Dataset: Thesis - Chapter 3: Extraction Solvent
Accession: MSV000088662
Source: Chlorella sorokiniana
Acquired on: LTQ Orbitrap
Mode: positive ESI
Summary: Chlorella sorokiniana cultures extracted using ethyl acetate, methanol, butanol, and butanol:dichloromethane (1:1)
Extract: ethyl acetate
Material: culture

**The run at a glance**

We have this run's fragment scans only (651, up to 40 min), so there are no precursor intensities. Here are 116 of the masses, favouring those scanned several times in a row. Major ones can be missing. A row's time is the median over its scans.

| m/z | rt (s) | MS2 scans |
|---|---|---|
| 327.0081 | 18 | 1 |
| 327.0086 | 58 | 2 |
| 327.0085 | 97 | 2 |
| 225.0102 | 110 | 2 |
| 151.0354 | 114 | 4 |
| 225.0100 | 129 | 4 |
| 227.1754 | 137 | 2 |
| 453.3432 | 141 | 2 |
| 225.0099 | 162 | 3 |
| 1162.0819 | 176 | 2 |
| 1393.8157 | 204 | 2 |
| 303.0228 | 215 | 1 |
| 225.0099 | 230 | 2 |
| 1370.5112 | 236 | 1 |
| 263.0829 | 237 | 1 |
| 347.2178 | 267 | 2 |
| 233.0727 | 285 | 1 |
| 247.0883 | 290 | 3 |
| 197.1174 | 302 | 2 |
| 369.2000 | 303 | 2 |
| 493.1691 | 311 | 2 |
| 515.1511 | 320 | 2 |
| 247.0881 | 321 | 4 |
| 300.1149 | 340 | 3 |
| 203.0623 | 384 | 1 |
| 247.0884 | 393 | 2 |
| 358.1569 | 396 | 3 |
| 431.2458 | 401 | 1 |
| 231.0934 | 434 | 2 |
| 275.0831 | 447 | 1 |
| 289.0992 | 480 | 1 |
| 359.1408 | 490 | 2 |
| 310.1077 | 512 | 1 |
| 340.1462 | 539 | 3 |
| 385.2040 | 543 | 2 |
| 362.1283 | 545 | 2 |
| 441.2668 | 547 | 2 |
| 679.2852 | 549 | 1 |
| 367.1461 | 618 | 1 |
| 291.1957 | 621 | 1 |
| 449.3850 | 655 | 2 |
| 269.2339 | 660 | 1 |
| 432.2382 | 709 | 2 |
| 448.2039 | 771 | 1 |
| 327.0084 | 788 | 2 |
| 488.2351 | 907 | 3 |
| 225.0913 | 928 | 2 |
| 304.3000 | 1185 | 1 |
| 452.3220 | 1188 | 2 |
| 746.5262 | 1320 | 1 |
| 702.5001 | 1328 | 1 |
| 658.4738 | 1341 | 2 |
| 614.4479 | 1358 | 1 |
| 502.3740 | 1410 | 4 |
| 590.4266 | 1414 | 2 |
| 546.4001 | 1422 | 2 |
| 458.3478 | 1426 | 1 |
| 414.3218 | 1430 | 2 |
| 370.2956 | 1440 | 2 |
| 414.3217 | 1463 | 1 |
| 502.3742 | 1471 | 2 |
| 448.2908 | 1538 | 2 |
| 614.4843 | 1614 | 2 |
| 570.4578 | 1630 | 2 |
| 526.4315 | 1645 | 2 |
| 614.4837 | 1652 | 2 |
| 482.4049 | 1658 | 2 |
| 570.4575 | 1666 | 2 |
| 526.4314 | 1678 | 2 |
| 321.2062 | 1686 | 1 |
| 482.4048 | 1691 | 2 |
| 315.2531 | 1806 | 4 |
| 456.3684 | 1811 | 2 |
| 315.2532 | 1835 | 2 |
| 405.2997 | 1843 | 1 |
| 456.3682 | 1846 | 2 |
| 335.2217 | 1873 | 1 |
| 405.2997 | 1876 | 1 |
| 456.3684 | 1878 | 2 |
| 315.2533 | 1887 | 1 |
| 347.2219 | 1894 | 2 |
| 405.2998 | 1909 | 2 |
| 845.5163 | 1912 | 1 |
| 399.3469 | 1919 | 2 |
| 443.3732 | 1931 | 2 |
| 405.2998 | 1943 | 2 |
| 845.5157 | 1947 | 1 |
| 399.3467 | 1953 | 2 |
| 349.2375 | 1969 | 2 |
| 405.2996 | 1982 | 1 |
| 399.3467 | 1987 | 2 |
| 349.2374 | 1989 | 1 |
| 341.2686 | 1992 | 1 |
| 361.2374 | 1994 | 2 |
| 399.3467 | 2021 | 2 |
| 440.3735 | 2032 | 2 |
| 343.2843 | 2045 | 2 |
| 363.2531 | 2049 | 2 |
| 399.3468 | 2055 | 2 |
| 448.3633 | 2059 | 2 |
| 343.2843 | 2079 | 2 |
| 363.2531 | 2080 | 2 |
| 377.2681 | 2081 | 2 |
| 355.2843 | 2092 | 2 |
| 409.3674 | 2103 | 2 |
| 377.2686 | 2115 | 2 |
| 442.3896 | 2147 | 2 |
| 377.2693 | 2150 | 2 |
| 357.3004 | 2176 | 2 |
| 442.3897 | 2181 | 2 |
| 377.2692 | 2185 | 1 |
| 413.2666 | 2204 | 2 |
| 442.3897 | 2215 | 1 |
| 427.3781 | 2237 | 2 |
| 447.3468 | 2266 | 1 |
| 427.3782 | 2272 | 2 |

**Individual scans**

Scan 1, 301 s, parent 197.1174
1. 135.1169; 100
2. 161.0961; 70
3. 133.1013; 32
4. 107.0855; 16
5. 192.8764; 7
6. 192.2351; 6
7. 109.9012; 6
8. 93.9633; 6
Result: Likely Loliolide, CC1(C)CC(O)CC2(C)OC(=O)C=C12 (C11H16O3, [M+H]+). Estimated probability 0.78.
Fragment ions:
  107.0855: C8H11+ (C3H6O3 lost)
  133.1013: C10H13+ (CH2O2 + H2O lost)
  135.1169: C10H15+ (CH2O3 lost)
  161.0961: C11H13O+ (2 H2O lost)
Possible structures for C11H16O3 [M+H]+ (probability):
  Loliolide, CC1(C)CC(O)CC2(C)OC(=O)C=C12: 78%
  8-hydroxy-5,5-dimethyl-4-oxatricyclo[5.2.1.02,6]decan-3-one, CC1(C)OC(=O)C2C3CC(O)C(C3)C21: 3%
  other: 19%

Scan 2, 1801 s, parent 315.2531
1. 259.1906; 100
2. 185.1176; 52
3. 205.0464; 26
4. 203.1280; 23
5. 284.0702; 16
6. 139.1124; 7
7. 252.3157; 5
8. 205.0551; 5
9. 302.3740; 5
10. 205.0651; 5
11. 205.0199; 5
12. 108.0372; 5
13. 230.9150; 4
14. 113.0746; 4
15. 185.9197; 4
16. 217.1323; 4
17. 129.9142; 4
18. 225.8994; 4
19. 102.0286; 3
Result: Ion C18H35O4+, likely [M+H]+ of C18H34O4; structure open. A better scan would help confirm this. Estimated probability 0.91.
Fragment ions:
  139.1124: C9H15O+
  185.1176: C10H17O3+
  203.1280: C10H19O4+
  259.1906: C14H27O4+ (C4H8 lost)
Possible structures for C18H34O4 [M+H]+ (probability):
  Dibutyl sebacate, CCCCOC(=O)CCCCCCCCC(=O)OCCCC: 23%
  1-O-butyl 10-O-(2-methylpropyl) decanedioate, CCCCOC(=O)CCCCCCCCC(=O)OCC(C)C: 4%
  bis(2-methylpropyl) decanedioate, CC(C)COC(=O)CCCCCCCCC(=O)OCC(C)C: 3%
  other: 70%

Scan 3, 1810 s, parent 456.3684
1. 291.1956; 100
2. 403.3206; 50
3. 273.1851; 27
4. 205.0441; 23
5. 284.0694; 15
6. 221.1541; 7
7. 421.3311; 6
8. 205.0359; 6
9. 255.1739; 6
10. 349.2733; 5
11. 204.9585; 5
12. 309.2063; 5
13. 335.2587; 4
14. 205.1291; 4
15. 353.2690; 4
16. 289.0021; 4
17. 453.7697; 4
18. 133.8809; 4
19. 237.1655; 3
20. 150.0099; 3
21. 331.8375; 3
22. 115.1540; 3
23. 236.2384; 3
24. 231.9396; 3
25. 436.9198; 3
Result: Ion C26H50NO5+, likely [M+NH4]+ of C26H46O5; structure open. Some main peaks are unassigned, so the spectrum may be mixed.

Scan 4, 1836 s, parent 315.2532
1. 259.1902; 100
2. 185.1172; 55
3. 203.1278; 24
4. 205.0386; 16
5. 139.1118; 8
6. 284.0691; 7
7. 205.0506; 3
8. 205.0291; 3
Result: Tentatively Dibutyl sebacate, CCCCOC(=O)CCCCCCCCC(=O)OCCCC (C18H34O4, [M+H]+). Estimated probability 0.64.
Fragment ions:
  139.1118: C9H15O+
  185.1172: C10H17O3+
  203.1278: C10H19O4+
  259.1902: C14H27O4+ (C4H8 lost)
Possible structures for C18H34O4 [M+H]+ (probability):
  Dibutyl sebacate, CCCCOC(=O)CCCCCCCCC(=O)OCCCC: 64%
  other: 36%

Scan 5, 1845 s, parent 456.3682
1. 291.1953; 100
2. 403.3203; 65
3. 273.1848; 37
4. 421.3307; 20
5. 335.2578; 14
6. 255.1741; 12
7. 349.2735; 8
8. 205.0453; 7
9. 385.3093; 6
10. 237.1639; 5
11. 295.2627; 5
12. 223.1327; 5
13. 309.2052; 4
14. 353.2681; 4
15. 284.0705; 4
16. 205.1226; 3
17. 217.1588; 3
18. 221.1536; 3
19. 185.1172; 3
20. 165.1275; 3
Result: Ion C26H50NO5+, likely [M+NH4]+ of C26H46O5; structure open. Some main peaks are unassigned, so the spectrum may be mixed.

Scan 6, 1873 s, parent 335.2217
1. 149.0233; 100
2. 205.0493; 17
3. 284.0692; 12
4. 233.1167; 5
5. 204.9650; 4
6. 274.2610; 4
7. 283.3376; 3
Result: Tentatively Dihexyl phthalate, CCCCCCOC(=O)c1ccccc1C(=O)OCCCCCC or a related isomer (C20H30O4, [M+H]+). Estimated probability 0.61. Likely class: Benzene and substituted derivatives.
Fragment ions:
  233.1167: C14H17O3+
Possible structures for C20H30O4 [M+H]+ (probability):
  Dihexyl phthalate, CCCCCCOC(=O)c1ccccc1C(=O)OCCCCCC: 30%
  other: 70%

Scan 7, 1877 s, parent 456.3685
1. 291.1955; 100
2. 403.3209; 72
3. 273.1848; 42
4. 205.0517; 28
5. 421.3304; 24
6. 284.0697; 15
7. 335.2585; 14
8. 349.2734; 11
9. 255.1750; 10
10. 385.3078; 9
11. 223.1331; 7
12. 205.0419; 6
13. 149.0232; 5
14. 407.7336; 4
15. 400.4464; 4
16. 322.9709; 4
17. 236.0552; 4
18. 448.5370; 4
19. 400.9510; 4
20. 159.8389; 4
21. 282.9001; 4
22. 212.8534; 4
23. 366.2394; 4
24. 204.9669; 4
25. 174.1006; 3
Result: Ion C26H50NO5+, likely [M+NH4]+ of C26H46O5; structure open. Some main peaks are unassigned, so the spectrum may be mixed.

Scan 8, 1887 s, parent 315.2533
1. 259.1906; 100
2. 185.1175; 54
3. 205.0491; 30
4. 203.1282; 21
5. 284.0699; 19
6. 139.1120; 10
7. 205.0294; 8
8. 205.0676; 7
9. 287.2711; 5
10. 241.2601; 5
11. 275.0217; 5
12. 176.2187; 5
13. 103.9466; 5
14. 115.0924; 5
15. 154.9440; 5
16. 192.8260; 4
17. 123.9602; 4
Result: Tentatively Dibutyl sebacate, CCCCOC(=O)CCCCCCCCC(=O)OCCCC (C18H34O4, [M+H]+). Estimated probability 0.52. Likely class: Fatty Acyls. A better scan would help confirm this.
Fragment ions:
  139.1120: C9H15O+
  185.1175: C10H17O3+
  203.1282: C10H19O4+
  259.1906: C14H27O4+ (C4H8 lost)
Possible structures for C18H34O4 [M+H]+ (probability):
  Dibutyl sebacate, CCCCOC(=O)CCCCCCCCC(=O)OCCCC: 52%
  CC(C)COC(=O)C(CC(C)C)(C(=O)OCC(C)C)C(C)C: 4%
  bis(2-methylpropyl) decanedioate, CC(C)COC(=O)CCCCCCCCC(=O)OCC(C)C: 3%
  other: 41%

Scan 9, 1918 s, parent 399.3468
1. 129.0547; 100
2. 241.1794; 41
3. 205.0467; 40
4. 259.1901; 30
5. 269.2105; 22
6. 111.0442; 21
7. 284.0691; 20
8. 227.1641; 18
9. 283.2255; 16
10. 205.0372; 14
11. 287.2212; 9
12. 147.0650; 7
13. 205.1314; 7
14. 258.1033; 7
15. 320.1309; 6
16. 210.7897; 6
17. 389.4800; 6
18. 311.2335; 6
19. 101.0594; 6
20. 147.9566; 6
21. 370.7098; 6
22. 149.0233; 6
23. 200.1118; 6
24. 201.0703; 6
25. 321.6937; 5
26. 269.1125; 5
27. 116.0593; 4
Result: Ion C24H47O4+, likely [M+H]+ of C24H46O4; structure open. Estimated probability 0.96. Likely class: Fatty Acyls.
Fragment ions:
  101.0594: C5H9O2+
  111.0442: C6H7O2+
  129.0547: C6H9O3+
  147.0650: C6H11O4+
  227.1641: C13H23O3+
  241.1794: C14H25O3+
  259.1901: C14H27O4+
  269.2105: C16H29O3+
  287.2212: C16H31O4+

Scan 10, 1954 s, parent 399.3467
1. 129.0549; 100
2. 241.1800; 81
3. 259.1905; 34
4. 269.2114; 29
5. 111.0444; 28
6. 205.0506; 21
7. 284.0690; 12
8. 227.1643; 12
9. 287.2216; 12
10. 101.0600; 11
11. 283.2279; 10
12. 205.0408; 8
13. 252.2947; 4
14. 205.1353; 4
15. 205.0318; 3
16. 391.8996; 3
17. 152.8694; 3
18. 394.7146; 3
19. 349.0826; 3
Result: Tentatively 6-O-(2-ethylhexyl) 1-O-(8-methylnonyl) hexanedioate, CCCCC(CC)COC(=O)CCCCC(=O)OCCCCCCCC(C)C or a related isomer (C24H46O4, [M+H]+). Estimated probability 0.51.
Fragment ions:
  101.0600: C5H9O2+
  111.0444: C6H7O2+
  129.0549: C6H9O3+
  227.1643: C13H23O3+
  241.1800: C14H25O3+
  259.1905: C14H27O4+
  269.2114: C16H29O3+
  287.2216: C16H31O4+

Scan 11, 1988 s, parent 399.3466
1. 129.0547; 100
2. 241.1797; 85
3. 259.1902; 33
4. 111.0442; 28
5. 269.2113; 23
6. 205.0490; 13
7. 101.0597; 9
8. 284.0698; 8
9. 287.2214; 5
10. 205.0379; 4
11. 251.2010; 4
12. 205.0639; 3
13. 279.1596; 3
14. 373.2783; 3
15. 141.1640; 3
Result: Tentatively 6-O-(2-ethylhexyl) 1-O-(8-methylnonyl) hexanedioate, CCCCC(CC)COC(=O)CCCCC(=O)OCCCCCCCC(C)C or a related isomer (C24H46O4, [M+H]+). Estimated probability 0.51. Likely class: Fatty Acyls.
Fragment ions:
  101.0597: C5H9O2+
  111.0442: C6H7O2+
  129.0547: C6H9O3+
  241.1797: C14H25O3+
  259.1902: C14H27O4+
  269.2113: C16H29O3+
  287.2214: C16H31O4+

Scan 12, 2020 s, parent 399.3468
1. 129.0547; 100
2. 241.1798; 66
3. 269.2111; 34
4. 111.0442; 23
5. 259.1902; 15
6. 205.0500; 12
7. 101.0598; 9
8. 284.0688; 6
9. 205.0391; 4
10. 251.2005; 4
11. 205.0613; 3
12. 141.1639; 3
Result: Tentatively 6-O-(2-ethylhexyl) 1-O-(8-methylnonyl) hexanedioate, CCCCC(CC)COC(=O)CCCCC(=O)OCCCCCCCC(C)C or a related isomer (C24H46O4, [M+H]+). Estimated probability 0.51. Likely class: Fatty Acyls.
Fragment ions:
  101.0598: C5H9O2+
  111.0442: C6H7O2+
  129.0547: C6H9O3+
  241.1798: C14H25O3+
  259.1902: C14H27O4+
  269.2111: C16H29O3+

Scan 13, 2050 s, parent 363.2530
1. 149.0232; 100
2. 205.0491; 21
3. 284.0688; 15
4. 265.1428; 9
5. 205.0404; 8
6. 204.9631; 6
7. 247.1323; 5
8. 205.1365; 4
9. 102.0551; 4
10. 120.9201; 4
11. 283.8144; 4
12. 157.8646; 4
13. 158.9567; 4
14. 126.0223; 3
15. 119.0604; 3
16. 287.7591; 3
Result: Tentatively Diheptyl phthalate, CCCCCCCOC(=O)c1ccccc1C(=O)OCCCCCCC or a related isomer (C22H34O4, [M+H]+). Estimated probability 0.61. Likely class: Benzene and substituted derivatives.
Fragment ions:
  247.1323: C15H19O3+
  265.1428: C15H21O4+ (C7H14 lost)

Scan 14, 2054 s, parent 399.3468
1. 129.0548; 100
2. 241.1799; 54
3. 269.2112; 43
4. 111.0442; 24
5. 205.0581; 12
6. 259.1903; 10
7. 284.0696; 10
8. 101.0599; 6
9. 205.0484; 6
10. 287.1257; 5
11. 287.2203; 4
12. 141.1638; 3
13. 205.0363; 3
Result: Tentatively 6-O-(2-ethylhexyl) 1-O-(8-methylnonyl) hexanedioate, CCCCC(CC)COC(=O)CCCCC(=O)OCCCCCCCC(C)C or a related isomer (C24H46O4, [M+H]+). Estimated probability 0.51. Likely class: Fatty Acyls.
Fragment ions:
  101.0599: C5H9O2+
  111.0442: C6H7O2+
  129.0548: C6H9O3+
  241.1799: C14H25O3+
  259.1903: C14H27O4+
  269.2112: C16H29O3+

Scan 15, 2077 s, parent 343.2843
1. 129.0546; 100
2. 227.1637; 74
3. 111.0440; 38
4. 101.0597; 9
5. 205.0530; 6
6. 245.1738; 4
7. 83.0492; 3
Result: Ion C20H39O4+, likely [M+H]+ of C20H38O4; structure open. Estimated probability 0.99. Likely class: Fatty Acyls.
Fragment ions:
  101.0597: C5H9O2+
  111.0440: C6H7O2+
  129.0546: C6H9O3+
  227.1637: C13H23O3+
Possible structures for C20H38O4 [M+H]+ (probability):
  diheptyl hexanedioate, CCCCCCCOC(=O)CCCCC(=O)OCCCCCCC: 43%
  bis(2-ethylpentyl) hexanedioate, CCCC(CC)COC(=O)CCCCC(=O)OCC(CC)CCC: 4%
  other: 53%

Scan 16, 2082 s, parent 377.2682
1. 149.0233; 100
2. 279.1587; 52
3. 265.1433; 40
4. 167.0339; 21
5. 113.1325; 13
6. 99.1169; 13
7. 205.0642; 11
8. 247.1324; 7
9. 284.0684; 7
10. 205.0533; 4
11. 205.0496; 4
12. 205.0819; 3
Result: Tentatively 2-O-decyl 1-O-pentyl benzene-1,2-dicarboxylate, CCCCCCCCCCOC(=O)c1ccccc1C(=O)OCCCCC or a related isomer (C23H36O4, [M+H]+). Estimated probability 0.51. Likely class: Benzene and substituted derivatives.
Fragment ions:
  99.1169: C7H15+
  113.1325: C8H17+
  167.0339: C8H7O4+
  247.1324: C15H19O3+
  265.1433: C15H21O4+
  279.1587: C16H23O4+ (C7H14 lost)

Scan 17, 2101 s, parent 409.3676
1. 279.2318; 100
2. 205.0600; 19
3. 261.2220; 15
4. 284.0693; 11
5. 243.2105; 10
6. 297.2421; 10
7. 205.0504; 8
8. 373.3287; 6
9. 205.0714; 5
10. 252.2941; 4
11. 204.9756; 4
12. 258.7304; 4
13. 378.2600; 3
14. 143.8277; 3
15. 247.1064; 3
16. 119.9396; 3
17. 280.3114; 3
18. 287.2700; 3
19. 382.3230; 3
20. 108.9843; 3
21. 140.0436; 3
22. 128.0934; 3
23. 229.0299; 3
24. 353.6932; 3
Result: Ion C26H49O3+, likely [M+H]+ of C26H48O3; structure open. Estimated probability 0.80.
Fragment ions:
  279.2318: C18H31O2+
  297.2421: C18H33O3+

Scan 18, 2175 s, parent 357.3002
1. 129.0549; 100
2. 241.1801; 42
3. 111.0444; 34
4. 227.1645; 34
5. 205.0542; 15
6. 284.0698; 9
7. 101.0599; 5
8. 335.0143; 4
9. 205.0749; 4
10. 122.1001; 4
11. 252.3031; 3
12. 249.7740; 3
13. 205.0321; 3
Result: Ion C21H41O4+, likely [M+H]+ of C21H40O4; structure open. Estimated probability 0.98.
Fragment ions:
  101.0599: C5H9O2+
  111.0444: C6H7O2+
  129.0549: C6H9O3+
  227.1645: C13H23O3+
  241.1801: C14H25O3+
Possible structures for C21H40O4 [M+H]+ (probability):
  1-O-heptyl 6-O-octyl hexanedioate, CCCCCCCCOC(=O)CCCCC(=O)OCCCCCCC: 29%
  other: 71%

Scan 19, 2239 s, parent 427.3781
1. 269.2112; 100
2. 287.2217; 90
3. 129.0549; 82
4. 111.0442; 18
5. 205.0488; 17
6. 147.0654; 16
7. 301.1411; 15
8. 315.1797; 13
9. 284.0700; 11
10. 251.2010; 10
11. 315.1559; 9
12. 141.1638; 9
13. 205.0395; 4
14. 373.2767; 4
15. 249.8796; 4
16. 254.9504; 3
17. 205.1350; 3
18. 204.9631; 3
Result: Ion C26H51O4+, likely [M+H]+ of C26H50O4; structure open. Estimated probability 0.98. Likely class: Fatty Acyls.
Fragment ions:
  111.0442: C6H7O2+
  129.0549: C6H9O3+
  141.1638: C10H21+
  147.0654: C6H11O4+
  269.2112: C16H29O3+
  287.2217: C16H31O4+
Possible structures for C26H50O4 [M+H]+ (probability):
  bis(8-methylnonyl) hexanedioate, CC(C)CCCCCCCOC(=O)CCCCC(=O)OCCCCCCCC(C)C: 20%
  didecyl hexanedioate, CCCCCCCCCCOC(=O)CCCCC(=O)OCCCCCCCCCC: 4%
  CC(C)CCCC(C)CCOC(=O)CCCCC(=O)OCCC(C)CCCC(C)C (in silico): 3%
  other: 73%

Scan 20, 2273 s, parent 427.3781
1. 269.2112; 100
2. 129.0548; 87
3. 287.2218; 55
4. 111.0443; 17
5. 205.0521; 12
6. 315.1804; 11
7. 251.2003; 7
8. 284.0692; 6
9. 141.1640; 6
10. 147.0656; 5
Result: Ion C26H51O4+, likely [M+H]+ of C26H50O4; structure open. Estimated probability 0.98. Likely class: Fatty Acyls.
Fragment ions:
  111.0443: C6H7O2+
  129.0548: C6H9O3+
  141.1640: C10H21+
  147.0656: C6H11O4+
  269.2112: C16H29O3+
  287.2218: C16H31O4+
Possible structures for C26H50O4 [M+H]+ (probability):
  bis(8-methylnonyl) hexanedioate, CC(C)CCCCCCCOC(=O)CCCCC(=O)OCCCCCCCC(C)C: 20%
  didecyl hexanedioate, CCCCCCCCCCOC(=O)CCCCC(=O)OCCCCCCCCCC: 4%
  CC(C)CCCC(C)CCOC(=O)CCCCC(=O)OCCC(C)CCCC(C)C (in silico): 3%
  other: 73%

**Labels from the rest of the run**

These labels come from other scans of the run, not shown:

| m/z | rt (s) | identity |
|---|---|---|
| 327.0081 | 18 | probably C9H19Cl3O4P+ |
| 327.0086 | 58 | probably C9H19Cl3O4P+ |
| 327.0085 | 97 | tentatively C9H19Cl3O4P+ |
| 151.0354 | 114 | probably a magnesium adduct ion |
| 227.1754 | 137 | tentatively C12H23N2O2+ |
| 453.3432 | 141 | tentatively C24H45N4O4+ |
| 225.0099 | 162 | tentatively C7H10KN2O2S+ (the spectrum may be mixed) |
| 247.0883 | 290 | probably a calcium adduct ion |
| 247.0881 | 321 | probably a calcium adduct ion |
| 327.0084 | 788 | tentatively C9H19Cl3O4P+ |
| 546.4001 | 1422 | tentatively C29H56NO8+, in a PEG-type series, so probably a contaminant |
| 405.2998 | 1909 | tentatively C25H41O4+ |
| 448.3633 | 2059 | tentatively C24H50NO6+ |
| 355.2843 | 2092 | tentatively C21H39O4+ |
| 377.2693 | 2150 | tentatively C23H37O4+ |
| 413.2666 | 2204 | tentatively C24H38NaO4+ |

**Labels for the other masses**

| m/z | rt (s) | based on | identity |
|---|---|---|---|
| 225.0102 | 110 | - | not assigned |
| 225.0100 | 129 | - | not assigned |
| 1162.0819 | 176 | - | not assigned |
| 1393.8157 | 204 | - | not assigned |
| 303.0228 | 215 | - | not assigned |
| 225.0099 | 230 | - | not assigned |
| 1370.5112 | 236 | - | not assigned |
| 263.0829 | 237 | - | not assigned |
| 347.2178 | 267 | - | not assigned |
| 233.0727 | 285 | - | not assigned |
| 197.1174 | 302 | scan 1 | likely Loliolide, C11H16O3 [M+H]+ |
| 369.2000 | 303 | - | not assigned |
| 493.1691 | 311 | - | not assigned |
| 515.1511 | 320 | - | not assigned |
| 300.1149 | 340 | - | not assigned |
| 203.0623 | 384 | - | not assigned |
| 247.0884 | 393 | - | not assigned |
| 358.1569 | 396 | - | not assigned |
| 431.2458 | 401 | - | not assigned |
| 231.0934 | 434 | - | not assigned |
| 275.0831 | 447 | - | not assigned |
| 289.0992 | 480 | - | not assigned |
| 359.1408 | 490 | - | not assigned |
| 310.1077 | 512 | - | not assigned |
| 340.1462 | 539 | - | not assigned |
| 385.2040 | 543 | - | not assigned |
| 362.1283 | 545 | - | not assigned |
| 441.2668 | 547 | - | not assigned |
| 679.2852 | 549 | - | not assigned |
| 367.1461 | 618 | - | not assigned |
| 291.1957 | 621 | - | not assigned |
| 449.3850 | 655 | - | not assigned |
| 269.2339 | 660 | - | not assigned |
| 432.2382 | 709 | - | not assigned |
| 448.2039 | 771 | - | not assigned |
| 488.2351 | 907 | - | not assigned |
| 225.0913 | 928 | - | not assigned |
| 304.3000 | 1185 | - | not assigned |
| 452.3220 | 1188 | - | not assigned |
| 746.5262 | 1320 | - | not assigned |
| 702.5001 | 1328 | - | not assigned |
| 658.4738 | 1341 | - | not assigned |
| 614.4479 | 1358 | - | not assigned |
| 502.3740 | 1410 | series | likely an ethoxylated polymer, one of a series 44.026 Da apart in neutral mass |
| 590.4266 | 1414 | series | likely an ethoxylated polymer, one of a series 44.026 Da apart in neutral mass |
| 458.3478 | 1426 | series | likely an ethoxylated polymer, one of a series 44.026 Da apart in neutral mass |
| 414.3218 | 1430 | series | likely an ethoxylated polymer, one of a series 44.026 Da apart in neutral mass |
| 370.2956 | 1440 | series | likely an ethoxylated polymer, one of a series 44.026 Da apart in neutral mass |
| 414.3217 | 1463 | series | likely an ethoxylated polymer, one of a series 44.026 Da apart in neutral mass |
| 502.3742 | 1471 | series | likely an ethoxylated polymer, one of a series 44.026 Da apart in neutral mass |
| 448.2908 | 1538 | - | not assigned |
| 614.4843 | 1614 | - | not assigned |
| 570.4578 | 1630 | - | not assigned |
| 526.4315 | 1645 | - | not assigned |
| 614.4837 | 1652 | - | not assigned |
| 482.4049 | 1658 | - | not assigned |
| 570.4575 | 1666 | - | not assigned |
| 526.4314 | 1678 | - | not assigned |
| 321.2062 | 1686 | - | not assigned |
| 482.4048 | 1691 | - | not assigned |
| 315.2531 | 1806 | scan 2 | probably C18H34O4 [M+H]+ |
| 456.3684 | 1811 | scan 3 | probably C26H46O5 [M+NH4]+ (the spectrum may be mixed) |
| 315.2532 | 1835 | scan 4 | tentatively Dibutyl sebacate, C18H34O4 [M+H]+, usually a lab contaminant |
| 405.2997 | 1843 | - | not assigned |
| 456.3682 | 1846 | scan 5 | probably C26H46O5 [M+NH4]+ (the spectrum may be mixed) |
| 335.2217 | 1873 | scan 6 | tentatively Dihexyl phthalate or an isomer, C20H30O4 [M+H]+, usually a lab contaminant |
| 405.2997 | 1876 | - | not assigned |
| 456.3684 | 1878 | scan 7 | probably C26H46O5 [M+NH4]+ (the spectrum may be mixed) |
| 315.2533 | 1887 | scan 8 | tentatively Dibutyl sebacate, C18H34O4 [M+H]+, usually a lab contaminant |
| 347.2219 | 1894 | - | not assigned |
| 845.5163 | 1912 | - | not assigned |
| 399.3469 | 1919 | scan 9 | probably C24H46O4 [M+H]+ |
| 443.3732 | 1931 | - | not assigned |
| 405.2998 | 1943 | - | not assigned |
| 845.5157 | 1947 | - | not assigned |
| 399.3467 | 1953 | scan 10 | tentatively 6-O-(2-ethylhexyl) 1-O-(8-methylnonyl) hexanedioate or an isomer, C24H46O4 [M+H]+, usually a lab contaminant |
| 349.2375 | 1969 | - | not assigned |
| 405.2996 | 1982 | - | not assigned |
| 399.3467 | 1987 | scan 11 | tentatively 6-O-(2-ethylhexyl) 1-O-(8-methylnonyl) hexanedioate or an isomer, C24H46O4 [M+H]+, usually a lab contaminant |
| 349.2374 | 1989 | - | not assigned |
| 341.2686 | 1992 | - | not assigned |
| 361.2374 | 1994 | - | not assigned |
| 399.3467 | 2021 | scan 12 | tentatively 6-O-(2-ethylhexyl) 1-O-(8-methylnonyl) hexanedioate or an isomer, C24H46O4 [M+H]+, usually a lab contaminant |
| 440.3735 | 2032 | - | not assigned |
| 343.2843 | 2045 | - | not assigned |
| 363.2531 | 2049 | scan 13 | tentatively Diheptyl phthalate or an isomer, C22H34O4 [M+H]+, usually a lab contaminant |
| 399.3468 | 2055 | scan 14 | tentatively 6-O-(2-ethylhexyl) 1-O-(8-methylnonyl) hexanedioate or an isomer, C24H46O4 [M+H]+, usually a lab contaminant |
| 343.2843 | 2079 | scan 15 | probably C20H38O4 [M+H]+ |
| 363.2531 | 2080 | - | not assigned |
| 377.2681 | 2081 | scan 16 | tentatively 2-O-decyl 1-O-pentyl benzene-1,2-dicarboxylate or an isomer, C23H36O4 [M+H]+, usually a lab contaminant |
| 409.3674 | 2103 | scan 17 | probably C26H48O3 [M+H]+ |
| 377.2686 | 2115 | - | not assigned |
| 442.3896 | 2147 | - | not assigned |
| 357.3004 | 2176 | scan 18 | probably C21H40O4 [M+H]+ |
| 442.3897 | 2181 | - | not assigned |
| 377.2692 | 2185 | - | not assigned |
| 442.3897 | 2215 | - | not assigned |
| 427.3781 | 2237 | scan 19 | probably C26H50O4 [M+H]+ |
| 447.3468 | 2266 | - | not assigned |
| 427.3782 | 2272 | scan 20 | probably C26H50O4 [M+H]+ |

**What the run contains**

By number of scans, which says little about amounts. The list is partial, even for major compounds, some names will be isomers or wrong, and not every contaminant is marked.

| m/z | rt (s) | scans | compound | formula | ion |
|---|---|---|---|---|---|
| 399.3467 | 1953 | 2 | tentatively 6-O-(2-ethylhexyl) 1-O-(8-methylnonyl) hexanedioate or an isomer, usually a lab contaminant | C24H46O4 | [M+H]+ |
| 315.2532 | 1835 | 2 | tentatively Dibutyl sebacate, usually a lab contaminant | C18H34O4 | [M+H]+ |
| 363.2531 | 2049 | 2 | tentatively Diheptyl phthalate or an isomer, usually a lab contaminant | C22H34O4 | [M+H]+ |
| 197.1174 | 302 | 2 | likely Loliolide | C11H16O3 | [M+H]+ |
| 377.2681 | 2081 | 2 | tentatively 2-O-decyl 1-O-pentyl benzene-1,2-dicarboxylate or an isomer, usually a lab contaminant | C23H36O4 | [M+H]+ |
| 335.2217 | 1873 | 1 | tentatively Dihexyl phthalate or an isomer, usually a lab contaminant | C20H30O4 | [M+H]+ |